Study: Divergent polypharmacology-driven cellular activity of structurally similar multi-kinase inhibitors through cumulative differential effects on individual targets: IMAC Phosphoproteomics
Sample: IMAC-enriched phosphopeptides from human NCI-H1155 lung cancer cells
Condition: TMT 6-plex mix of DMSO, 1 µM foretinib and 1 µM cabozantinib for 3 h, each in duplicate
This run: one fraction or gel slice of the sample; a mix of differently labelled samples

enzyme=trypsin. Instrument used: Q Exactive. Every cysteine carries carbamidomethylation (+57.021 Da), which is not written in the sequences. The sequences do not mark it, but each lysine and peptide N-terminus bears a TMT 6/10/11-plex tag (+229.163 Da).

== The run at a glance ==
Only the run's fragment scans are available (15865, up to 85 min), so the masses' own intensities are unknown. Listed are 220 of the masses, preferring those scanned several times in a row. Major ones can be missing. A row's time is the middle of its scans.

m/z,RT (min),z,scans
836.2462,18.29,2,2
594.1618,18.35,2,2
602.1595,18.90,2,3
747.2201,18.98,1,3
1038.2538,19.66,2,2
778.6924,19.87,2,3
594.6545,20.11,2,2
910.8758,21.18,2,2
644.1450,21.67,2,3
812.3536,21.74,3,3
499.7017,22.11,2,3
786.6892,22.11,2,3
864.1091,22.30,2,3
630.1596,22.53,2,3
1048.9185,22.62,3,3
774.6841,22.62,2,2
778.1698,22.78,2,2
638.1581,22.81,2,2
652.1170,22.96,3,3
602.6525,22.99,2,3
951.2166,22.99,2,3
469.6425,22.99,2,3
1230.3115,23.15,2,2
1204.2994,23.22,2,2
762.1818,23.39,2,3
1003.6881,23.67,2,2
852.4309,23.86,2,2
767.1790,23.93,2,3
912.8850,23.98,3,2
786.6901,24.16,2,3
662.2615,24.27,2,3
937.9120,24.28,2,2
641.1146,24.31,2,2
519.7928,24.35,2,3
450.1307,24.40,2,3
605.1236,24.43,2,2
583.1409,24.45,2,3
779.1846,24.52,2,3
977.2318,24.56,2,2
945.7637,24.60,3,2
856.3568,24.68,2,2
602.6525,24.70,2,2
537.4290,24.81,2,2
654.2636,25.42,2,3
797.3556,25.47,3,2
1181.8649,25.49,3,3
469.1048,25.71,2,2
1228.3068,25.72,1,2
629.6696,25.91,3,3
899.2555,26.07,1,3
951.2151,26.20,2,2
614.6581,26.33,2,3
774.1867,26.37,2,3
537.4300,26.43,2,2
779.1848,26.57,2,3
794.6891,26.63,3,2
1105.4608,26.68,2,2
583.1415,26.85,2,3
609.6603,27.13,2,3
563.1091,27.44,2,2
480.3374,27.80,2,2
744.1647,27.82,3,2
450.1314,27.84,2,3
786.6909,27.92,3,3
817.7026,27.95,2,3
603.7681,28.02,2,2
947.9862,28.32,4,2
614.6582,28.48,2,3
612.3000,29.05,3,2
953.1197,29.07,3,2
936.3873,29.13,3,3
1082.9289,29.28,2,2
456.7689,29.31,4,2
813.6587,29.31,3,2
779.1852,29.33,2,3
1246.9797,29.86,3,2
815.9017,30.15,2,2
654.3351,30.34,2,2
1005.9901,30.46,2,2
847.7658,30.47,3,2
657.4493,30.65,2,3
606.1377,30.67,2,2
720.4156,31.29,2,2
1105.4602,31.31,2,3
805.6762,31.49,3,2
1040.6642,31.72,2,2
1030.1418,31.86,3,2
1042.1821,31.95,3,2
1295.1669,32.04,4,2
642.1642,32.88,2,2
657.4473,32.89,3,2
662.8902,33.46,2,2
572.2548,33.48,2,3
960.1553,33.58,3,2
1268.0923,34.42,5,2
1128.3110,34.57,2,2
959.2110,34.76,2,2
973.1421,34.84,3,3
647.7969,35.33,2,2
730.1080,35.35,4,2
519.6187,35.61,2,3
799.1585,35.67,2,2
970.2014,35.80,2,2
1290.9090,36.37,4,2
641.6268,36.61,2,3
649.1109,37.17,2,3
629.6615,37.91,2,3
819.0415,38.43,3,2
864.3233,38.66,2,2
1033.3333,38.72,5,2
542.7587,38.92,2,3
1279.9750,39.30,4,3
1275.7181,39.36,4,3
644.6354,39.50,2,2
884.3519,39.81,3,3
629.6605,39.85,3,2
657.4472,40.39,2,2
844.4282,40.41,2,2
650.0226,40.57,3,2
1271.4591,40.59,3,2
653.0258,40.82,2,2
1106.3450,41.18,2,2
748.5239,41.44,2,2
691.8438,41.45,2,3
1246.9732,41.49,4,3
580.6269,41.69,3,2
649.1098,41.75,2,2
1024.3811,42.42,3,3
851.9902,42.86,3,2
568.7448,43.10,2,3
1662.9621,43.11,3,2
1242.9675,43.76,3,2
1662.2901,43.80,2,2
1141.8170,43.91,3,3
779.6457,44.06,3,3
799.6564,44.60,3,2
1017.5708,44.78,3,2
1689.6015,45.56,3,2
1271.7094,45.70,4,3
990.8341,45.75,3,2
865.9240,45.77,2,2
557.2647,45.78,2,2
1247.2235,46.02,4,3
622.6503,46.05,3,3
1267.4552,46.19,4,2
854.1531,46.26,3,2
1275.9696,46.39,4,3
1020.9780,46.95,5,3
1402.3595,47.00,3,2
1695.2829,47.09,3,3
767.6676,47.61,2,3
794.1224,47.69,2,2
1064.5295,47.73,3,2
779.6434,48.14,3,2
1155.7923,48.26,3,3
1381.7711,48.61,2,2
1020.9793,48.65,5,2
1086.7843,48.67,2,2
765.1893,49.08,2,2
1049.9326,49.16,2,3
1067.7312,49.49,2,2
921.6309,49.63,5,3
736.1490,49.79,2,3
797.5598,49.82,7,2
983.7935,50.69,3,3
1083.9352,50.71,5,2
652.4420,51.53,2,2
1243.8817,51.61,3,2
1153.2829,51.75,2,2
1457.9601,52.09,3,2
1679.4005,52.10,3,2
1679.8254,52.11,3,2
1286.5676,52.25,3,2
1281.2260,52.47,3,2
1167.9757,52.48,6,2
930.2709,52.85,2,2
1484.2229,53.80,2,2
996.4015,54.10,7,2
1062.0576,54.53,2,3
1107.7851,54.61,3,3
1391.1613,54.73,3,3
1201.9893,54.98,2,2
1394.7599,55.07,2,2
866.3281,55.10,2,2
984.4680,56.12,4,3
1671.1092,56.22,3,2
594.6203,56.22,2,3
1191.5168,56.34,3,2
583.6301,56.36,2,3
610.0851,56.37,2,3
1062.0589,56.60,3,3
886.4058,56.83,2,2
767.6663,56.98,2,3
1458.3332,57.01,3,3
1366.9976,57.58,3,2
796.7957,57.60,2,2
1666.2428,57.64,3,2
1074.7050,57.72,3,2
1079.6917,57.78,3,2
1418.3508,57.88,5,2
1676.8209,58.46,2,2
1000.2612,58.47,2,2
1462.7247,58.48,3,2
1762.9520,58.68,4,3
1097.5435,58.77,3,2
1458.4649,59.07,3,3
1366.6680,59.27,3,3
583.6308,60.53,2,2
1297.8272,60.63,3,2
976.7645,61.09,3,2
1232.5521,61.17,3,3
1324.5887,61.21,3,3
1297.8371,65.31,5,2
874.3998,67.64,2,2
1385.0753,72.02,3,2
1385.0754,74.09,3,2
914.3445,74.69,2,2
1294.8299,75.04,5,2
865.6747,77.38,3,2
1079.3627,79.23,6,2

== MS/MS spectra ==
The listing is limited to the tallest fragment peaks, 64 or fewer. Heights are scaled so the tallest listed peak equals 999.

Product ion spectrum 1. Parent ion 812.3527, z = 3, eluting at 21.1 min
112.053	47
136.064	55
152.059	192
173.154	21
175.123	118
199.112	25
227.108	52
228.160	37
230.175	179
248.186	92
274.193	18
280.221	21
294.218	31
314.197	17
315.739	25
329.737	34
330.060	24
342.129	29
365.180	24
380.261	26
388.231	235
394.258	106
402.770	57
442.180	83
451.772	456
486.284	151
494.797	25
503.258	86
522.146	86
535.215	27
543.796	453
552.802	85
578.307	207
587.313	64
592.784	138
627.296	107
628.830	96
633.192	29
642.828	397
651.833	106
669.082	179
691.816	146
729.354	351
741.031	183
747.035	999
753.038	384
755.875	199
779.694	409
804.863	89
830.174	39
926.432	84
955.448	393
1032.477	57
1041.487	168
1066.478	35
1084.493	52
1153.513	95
First choice: KAEDS[Phospho]DS[Phospho]EPEPEDNVR
Assignment confidence: 99%
Ion assignments:
| m/z | ion |
|---|---|
| 294.218 | b1(2+) |
| 329.737 | b2(2+) |
| 342.129 | int(PED) |
| 365.180 | y6(2+) |
| 388.231 | y3 |
| 394.258 | b3(2+) |
| 451.772 | b4(2+) |
| 486.284 | b5-H3PO4(2+) |
| 503.258 | y4 |
| 543.796 | b6-H3PO4(2+) |
| 592.784 | b6(2+) |
| 627.296 | b7-H3PO4(2+) |
| 691.816 | b8-H3PO4(2+) |
| 729.354 | y6 |
| 779.694 | p-H3PO4(3+) |
| 804.863 | b10-H3PO4(2+) |
| 955.448 | y8 |
| 1066.478 | y9-H2O |
| 1084.493 | y9 |
| 1153.513 | y10-H3PO4 |

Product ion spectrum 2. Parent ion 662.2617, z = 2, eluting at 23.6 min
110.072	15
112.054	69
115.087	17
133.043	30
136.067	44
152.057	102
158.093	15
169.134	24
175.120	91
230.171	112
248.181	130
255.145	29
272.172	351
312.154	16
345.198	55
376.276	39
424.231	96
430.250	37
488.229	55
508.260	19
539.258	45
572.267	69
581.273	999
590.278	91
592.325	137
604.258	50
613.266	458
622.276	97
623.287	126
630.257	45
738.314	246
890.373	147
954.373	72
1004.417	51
First choice: DYDDM[Oxidation]S[Phospho]PR
Assignment confidence: 99%
Ion assignments:
| m/z | ion |
|---|---|
| 158.093 | y1-NH3 |
| 175.120 | y1 |
| 230.171 | intact tag |
| 255.145 | y2-NH3 |
| 272.172 | y2 |
| 345.198 | b1 |
| 488.229 | y4-H3PO4 |
| 508.260 | b2 |
| 613.266 | p-H3PO4(2+) |
| 623.287 | b3 |
| 630.257 | p-CH4SO(2+) |
| 738.314 | b4 |
| 954.373 | b6-H3PO4 |

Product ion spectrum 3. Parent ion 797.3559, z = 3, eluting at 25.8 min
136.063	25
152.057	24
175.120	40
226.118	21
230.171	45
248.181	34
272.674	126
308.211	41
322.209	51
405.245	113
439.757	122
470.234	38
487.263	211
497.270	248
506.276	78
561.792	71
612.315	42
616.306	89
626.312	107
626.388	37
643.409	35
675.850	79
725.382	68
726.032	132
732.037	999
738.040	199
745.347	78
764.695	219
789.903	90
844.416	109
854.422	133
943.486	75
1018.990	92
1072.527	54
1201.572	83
First choice: ASRVPS[Phospho]S[Phospho]DEEVVEEPQSR
Assignment confidence: 99%
Ion assignments:
| m/z | ion |
|---|---|
| 175.120 | y1 |
| 230.171 | intact tag |
| 272.674 | b3(2+) |
| 322.209 | b4(2+) |
| 405.245 | b6-H3PO4(2+) |
| 470.234 | y4-NH3 |
| 487.263 | y4 |
| 616.306 | y5 |
| 626.388 | b4-NH3 |
| 643.409 | b4 |
| 745.347 | y6 |
| 764.695 | p-H3PO4(3+) |
| 844.416 | y7 |
| 943.486 | y8 |
| 1072.527 | y9 |
| 1201.572 | y10 |

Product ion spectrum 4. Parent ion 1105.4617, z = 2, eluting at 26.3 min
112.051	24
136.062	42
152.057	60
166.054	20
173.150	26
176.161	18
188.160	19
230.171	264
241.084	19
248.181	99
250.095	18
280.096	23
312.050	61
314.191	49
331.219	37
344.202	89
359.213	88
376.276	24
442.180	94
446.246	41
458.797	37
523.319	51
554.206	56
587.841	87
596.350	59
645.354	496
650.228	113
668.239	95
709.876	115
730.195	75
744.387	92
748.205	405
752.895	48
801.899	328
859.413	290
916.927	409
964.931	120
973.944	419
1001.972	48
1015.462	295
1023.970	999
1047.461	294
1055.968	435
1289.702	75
First choice: ESLKEEDES[Phospho]DDDNM[Oxidation]
Assignment confidence: 99%
Ion assignments:
| m/z | ion |
|---|---|
| 166.054 | y1 |
| 230.171 | intact tag |
| 280.096 | y2 |
| 331.219 | a1 |
| 359.213 | b1 |
| 446.246 | b2 |
| 645.354 | b7(2+) |
| 709.876 | b8(2+) |
| 744.387 | b9-H3PO4(2+) |
| 801.899 | b10-H3PO4(2+) |
| 859.413 | b11-H3PO4(2+) |
| 916.927 | b12-H3PO4(2+) |
| 973.944 | b13-H3PO4(2+) |
| 1289.702 | b7 |

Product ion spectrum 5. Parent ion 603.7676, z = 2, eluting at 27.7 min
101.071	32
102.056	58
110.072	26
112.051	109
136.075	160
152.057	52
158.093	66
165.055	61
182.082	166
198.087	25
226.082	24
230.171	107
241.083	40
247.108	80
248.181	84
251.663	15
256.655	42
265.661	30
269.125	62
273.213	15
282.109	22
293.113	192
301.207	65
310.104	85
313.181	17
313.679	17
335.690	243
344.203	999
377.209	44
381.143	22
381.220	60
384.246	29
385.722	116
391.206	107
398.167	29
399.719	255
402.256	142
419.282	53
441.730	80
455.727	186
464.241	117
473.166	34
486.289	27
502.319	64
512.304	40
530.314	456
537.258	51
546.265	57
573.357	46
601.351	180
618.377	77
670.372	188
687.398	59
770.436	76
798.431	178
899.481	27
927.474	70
First choice: ATQAS[Phospho]QEY
Assignment confidence: 99%
Ion assignments:
| m/z | ion |
|---|---|
| 101.071 | imm Q |
| 102.056 | imm E |
| 136.075 | imm Y |
| 182.082 | y1 |
| 230.171 | intact tag |
| 273.213 | a1 |
| 293.113 | y2-H2O |
| 301.207 | b1 |
| 384.246 | b2-H2O |
| 402.256 | b2 |
| 502.319 | a3 |
| 512.304 | b3-H2O |
| 530.314 | b3 |
| 573.357 | a4 |
| 601.351 | b4 |
| 670.372 | b5-H3PO4 |
| 798.431 | b6-H3PO4 |
| 927.474 | b7-H3PO4 |

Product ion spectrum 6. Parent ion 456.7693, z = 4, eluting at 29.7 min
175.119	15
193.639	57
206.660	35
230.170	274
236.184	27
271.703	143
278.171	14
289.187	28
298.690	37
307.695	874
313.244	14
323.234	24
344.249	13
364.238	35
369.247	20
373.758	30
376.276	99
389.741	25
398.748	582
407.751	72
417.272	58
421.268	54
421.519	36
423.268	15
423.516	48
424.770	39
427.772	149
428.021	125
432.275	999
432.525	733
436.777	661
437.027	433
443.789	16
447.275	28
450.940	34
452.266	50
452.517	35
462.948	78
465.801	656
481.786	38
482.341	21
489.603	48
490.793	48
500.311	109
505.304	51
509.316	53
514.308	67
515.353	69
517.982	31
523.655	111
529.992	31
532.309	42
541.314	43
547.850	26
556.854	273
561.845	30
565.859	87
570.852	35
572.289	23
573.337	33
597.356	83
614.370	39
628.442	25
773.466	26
First choice: RIDIS[Phospho]PSTLRK
Assignment confidence: 99%
Ion assignments:
| m/z | ion |
|---|---|
| 193.639 | b1(2+) |
| 230.170 | intact tag |
| 298.690 | b3-H2O(2+) |
| 307.695 | b3(2+) |
| 323.234 | y3(2+) |
| 364.238 | b4(2+) |
| 373.758 | y4(2+) |
| 376.276 | y1 |
| 398.748 | b5-H3PO4(2+) |
| 417.272 | y5(2+) |
| 432.275 | p-H3PO4(4+) |
| 432.525 | p-H3PO4(4+)+i |
| 447.275 | b6-H3PO4(2+) |
| 452.266 | p-H2O(4+) |
| 452.517 | p-NH3(4+) |
| 465.801 | y6(2+) |
| 490.793 | b7-H3PO4(2+) |
| 500.311 | y7-H3PO4(2+) |
| 515.353 | y2-NH3 |
| 541.314 | b8-H3PO4(2+) |
| 556.854 | y8-H3PO4(2+) |
| 597.356 | b3-NH3 |

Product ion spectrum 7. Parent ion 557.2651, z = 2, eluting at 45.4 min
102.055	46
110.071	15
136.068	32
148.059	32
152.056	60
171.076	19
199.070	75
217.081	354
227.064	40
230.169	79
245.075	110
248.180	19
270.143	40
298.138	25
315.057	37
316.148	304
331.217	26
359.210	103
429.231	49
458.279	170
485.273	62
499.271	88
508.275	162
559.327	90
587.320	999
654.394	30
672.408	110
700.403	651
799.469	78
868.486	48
First choice: EVELVS[Phospho]E
Assignment confidence: 99%
Ion assignments:
| m/z | ion |
|---|---|
| 102.055 | imm E |
| 148.059 | y1 |
| 217.081 | y2-H3PO4 |
| 230.169 | intact tag |
| 315.057 | y2 |
| 316.148 | y3-H3PO4 |
| 331.217 | a1 |
| 359.210 | b1 |
| 429.231 | y4-H3PO4 |
| 458.279 | b2 |
| 508.275 | p-H3PO4(2+) |
| 559.327 | a3 |
| 587.320 | b3 |
| 672.408 | a4 |
| 700.403 | b4 |
| 799.469 | b5 |
| 868.486 | b6-H3PO4 |

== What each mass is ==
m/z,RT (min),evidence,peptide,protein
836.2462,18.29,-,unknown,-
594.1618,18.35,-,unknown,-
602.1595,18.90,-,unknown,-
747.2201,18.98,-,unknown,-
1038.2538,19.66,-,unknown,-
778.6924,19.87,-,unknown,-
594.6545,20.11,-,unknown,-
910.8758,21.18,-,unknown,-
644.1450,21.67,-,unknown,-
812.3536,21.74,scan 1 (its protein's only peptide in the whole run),KAEDS[Phospho]DS[Phospho]EPEPEDNVR,XRN2 (rests on one peptide)
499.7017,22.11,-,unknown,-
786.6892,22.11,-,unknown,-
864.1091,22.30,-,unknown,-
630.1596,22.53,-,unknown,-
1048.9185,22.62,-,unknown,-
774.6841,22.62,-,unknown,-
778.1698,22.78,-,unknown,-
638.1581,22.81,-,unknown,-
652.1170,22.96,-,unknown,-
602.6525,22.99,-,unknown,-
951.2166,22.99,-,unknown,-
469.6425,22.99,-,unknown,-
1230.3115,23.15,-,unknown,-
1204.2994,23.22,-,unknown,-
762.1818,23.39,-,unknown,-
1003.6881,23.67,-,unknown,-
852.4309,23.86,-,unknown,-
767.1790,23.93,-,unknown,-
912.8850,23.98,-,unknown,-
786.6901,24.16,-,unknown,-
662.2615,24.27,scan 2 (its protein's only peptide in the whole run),DYDDM[Oxidation]S[Phospho]PR,HNRNPK (rests on one peptide)
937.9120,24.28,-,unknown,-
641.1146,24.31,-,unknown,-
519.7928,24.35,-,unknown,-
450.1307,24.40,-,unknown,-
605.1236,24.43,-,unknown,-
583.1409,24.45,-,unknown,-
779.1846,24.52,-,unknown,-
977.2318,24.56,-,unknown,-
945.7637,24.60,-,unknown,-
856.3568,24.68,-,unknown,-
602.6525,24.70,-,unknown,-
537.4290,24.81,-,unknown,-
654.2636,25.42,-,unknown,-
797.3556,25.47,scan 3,ASRVPS[Phospho]S[Phospho]DEEVVEEPQSR,TNKS1BP1
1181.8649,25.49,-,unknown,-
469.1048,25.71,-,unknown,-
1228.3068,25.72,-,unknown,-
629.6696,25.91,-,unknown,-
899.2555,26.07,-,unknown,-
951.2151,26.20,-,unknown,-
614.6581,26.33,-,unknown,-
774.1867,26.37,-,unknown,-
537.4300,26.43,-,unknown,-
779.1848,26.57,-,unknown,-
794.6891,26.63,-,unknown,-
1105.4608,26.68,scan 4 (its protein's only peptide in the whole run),ESLKEEDES[Phospho]DDDNM[Oxidation],PSMA3 (rests on one peptide)
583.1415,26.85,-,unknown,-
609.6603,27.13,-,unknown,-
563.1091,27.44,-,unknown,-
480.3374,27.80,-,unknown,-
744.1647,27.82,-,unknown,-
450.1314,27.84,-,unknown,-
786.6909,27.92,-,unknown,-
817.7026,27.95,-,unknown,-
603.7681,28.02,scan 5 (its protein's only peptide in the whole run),ATQAS[Phospho]QEY,H2AX (rests on one peptide)
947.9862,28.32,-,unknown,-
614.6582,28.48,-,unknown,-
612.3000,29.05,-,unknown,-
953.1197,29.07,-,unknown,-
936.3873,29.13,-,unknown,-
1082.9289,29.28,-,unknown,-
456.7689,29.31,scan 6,RIDIS[Phospho]PSTLRK,BCLAF1
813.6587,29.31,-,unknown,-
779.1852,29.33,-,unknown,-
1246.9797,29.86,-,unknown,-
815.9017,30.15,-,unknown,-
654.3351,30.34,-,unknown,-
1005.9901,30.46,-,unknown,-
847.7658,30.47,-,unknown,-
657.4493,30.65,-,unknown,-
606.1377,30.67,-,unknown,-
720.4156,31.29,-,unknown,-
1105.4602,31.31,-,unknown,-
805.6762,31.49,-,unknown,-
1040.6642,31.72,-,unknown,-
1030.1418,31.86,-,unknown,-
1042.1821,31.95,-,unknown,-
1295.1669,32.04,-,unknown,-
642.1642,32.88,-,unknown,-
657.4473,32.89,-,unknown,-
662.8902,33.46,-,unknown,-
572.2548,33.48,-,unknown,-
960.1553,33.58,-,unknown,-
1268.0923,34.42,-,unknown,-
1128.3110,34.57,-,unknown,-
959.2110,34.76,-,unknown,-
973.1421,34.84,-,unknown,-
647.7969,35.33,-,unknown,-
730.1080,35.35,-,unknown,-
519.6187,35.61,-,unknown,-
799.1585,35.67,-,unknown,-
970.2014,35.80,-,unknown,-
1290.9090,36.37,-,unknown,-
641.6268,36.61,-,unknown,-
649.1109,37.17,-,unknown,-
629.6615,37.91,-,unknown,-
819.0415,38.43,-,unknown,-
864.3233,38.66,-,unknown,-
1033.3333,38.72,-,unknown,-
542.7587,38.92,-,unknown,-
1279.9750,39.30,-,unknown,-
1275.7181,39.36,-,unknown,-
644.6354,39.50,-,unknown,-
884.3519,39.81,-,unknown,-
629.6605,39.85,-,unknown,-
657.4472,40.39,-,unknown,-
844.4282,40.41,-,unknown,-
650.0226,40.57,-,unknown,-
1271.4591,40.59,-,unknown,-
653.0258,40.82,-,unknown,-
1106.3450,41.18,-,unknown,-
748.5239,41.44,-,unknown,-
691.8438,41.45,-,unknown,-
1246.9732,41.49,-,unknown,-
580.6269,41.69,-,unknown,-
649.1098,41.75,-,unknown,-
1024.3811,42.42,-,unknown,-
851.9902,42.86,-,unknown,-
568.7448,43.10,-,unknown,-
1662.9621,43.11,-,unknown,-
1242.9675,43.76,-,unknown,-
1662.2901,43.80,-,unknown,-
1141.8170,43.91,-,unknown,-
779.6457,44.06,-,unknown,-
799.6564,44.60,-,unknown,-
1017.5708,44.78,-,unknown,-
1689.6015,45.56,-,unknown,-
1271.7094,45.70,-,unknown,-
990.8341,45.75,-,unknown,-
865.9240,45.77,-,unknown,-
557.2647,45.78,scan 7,EVELVS[Phospho]E,DKC1
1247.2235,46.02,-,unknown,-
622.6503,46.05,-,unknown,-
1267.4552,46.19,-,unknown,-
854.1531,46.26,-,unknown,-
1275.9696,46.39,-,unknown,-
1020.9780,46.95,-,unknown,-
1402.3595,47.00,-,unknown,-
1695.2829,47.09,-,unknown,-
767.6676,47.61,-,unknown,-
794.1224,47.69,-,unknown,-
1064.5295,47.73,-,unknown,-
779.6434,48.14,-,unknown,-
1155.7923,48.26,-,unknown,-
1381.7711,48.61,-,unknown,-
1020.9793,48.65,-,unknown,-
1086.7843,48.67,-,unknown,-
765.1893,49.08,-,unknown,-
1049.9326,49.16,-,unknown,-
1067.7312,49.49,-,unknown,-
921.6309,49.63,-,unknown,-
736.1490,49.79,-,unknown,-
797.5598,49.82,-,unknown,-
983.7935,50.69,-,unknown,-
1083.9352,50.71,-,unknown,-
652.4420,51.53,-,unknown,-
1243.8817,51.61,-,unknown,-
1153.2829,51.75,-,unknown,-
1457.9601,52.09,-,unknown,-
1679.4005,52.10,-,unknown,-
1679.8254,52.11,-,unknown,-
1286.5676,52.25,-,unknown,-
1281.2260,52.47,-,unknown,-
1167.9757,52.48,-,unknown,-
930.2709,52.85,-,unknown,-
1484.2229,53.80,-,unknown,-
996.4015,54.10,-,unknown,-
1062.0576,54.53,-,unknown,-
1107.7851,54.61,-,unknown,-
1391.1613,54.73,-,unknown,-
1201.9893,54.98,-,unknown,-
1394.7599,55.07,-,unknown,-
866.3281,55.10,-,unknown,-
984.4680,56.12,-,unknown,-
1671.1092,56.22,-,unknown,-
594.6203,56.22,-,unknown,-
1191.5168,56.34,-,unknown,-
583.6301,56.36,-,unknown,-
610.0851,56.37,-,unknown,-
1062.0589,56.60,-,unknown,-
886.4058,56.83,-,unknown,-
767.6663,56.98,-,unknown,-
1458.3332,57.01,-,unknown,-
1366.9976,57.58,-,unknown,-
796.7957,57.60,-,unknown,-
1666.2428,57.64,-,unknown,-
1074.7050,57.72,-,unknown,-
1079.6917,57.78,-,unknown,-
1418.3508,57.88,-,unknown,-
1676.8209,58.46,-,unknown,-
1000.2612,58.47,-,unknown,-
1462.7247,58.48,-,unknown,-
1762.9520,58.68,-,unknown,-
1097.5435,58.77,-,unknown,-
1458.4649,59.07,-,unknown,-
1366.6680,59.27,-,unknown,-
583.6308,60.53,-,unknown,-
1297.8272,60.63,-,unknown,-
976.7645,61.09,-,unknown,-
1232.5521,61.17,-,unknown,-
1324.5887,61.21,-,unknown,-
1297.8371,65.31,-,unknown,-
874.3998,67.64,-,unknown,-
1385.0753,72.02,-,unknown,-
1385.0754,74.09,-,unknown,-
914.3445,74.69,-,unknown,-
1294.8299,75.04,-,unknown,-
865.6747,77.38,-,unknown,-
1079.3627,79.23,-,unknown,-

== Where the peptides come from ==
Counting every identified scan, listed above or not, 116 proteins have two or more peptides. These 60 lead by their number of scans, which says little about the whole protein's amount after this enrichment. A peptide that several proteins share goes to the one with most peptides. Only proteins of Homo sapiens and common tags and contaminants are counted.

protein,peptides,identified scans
"Serine/arginine repetitive matrix protein 2 (SRRM2, Q9UQ35)",12,18
"Serine/arginine repetitive matrix protein 1 (SRRM1, Q8IYB3)",10,14
"Microtubule-associated protein 1B (MAP1B, P46821)",6,7
"Prostaglandin E synthase 3 (PTGES3, Q15185)",2,7
"Tight junction protein 2 (TJP2, Q9UDY2)",6,6
"Chromobox protein homolog 3 (CBX3, Q13185)",5,6
"Heat shock cognate 71 kDa protein (HSPA8, P11142)",3,6
"Ubiquitin-like modifier-activating enzyme 1 (UBA1, P22314)",3,6
"Prothymosin alpha (PTMA, P06454)",3,6
"PC4 and SFRS1-interacting protein (PSIP1, O75475)",2,6
"Heat shock protein HSP 90-alpha (HSP90AA1, P07900)",5,5
"BUD13 homolog (BUD13, Q9BRD0)",4,5
"Tubulin alpha-1B chain (TUBA1B, P68363) (or a close relative)",4,5
"17S U2 SnRNP complex component HTATSF1 (HTATSF1, O43719)",3,5
"Nucleolin (NCL, P19338)",2,5
"RNA-binding protein 15 (RBM15, Q96T37)",4,4
"Proliferation marker protein Ki-67 (MKI67, P46013)",4,4
"Alpha-enolase (ENO1, P06733)",4,4
"Elongation factor 2 (EEF2, P13639)",4,4
"E3 ubiquitin-protein ligase HUWE1 (HUWE1, Q7Z6Z7)",4,4
"Histone H2B type 1-J (H2BC11, P06899) (or a close relative)",3,4
"Chromosome alignment-maintaining phosphoprotein 1 (CHAMP1, Q96JM3)",3,4
"182 kDa tankyrase-1-binding protein (TNKS1BP1, Q9C0C2)",3,4
"Nucleophosmin (NPM1, P06748)",3,4
"H/ACA ribonucleoprotein complex subunit DKC1 (DKC1, O60832)",2,4
"Prelamin-A/C (LMNA, P02545)",2,4
"Choline-phosphate cytidylyltransferase A (PCYT1A, P49585)",2,4
"Actin filament-associated protein 1 (AFAP1, Q8N556)",3,3
"Actin, cytoplasmic 1 (ACTB, P60709) (or a close relative)",3,3
"Stress-70 protein, mitochondrial (HSPA9, P38646)",3,3
"AT-rich interactive domain-containing protein 1A (ARID1A, O14497)",2,3
"Kinesin light chain 2 (KLC2, Q9H0B6)",2,3
"DNA replication licensing factor MCM2 (MCM2, P49736)",2,3
"Polyadenylate-binding protein 1 (PABPC1, P11940) (or a close relative)",2,3
"Eukaryotic translation initiation factor 3 subunit C (EIF3C, Q99613)",2,3
"Rho guanine nucleotide exchange factor 18 (ARHGEF18, Q6ZSZ5)",2,3
"Heat shock protein HSP 90-beta (HSP90AB1, P08238)",2,3
"Eukaryotic translation initiation factor 4B (EIF4B, P23588)",2,3
"Negative elongation factor E (NELFE, P18615)",2,3
"RNA polymerase I-specific transcription initiation factor RRN3 (RRN3, Q9NYV6)",2,3
"Splicing factor 3A subunit 3 (SF3A3, Q12874)",2,3
"MARCKS-related protein (MARCKSL1, P49006)",2,3
"Heterogeneous nuclear ribonucleoproteins A2/B1 (HNRNPA2B1, P22626)",2,3
"Large ribosomal subunit protein uL4 (RPL4, P36578)",2,3
"Bcl-2-associated transcription factor 1 (BCLAF1, Q9NYF8)",2,3
"Formin-binding protein 4 (FNBP4, Q8N3X1)",2,3
"Centrosomal protein of 170 kDa (CEP170, Q5SW79)",2,2
"Lamin-B1 (LMNB1, P20700)",2,2
"ATPase MORC2 (MORC2, Q9Y6X9)",2,2
"Tubulin beta-4B chain (TUBB4B, P68371) (or a close relative)",2,2
"Transcription intermediary factor 1-beta (TRIM28, Q13263)",2,2
"F-actin-capping protein subunit alpha-1 (CAPZA1, P52907)",2,2
"Cofilin-1 (CFL1, P23528)",2,2
"Dihydropyrimidinase-related protein 2 (DPYSL2, Q16555)",2,2
"Eukaryotic translation initiation factor 3 subunit A (EIF3A, Q14152)",2,2
"Heterogeneous nuclear ribonucleoprotein C-like 1 (HNRNPCL1, O60812)",2,2
"Eukaryotic translation initiation factor 2 subunit 1 (EIF2S1, P05198)",2,2
"RalBP1-associated Eps domain-containing protein 1 (REPS1, Q96D71)",2,2
"SWI/SNF complex subunit SMARCC1 (SMARCC1, Q92922)",2,2
"ADP/ATP translocase 2 (SLC25A5, P05141) (or a close relative)",2,2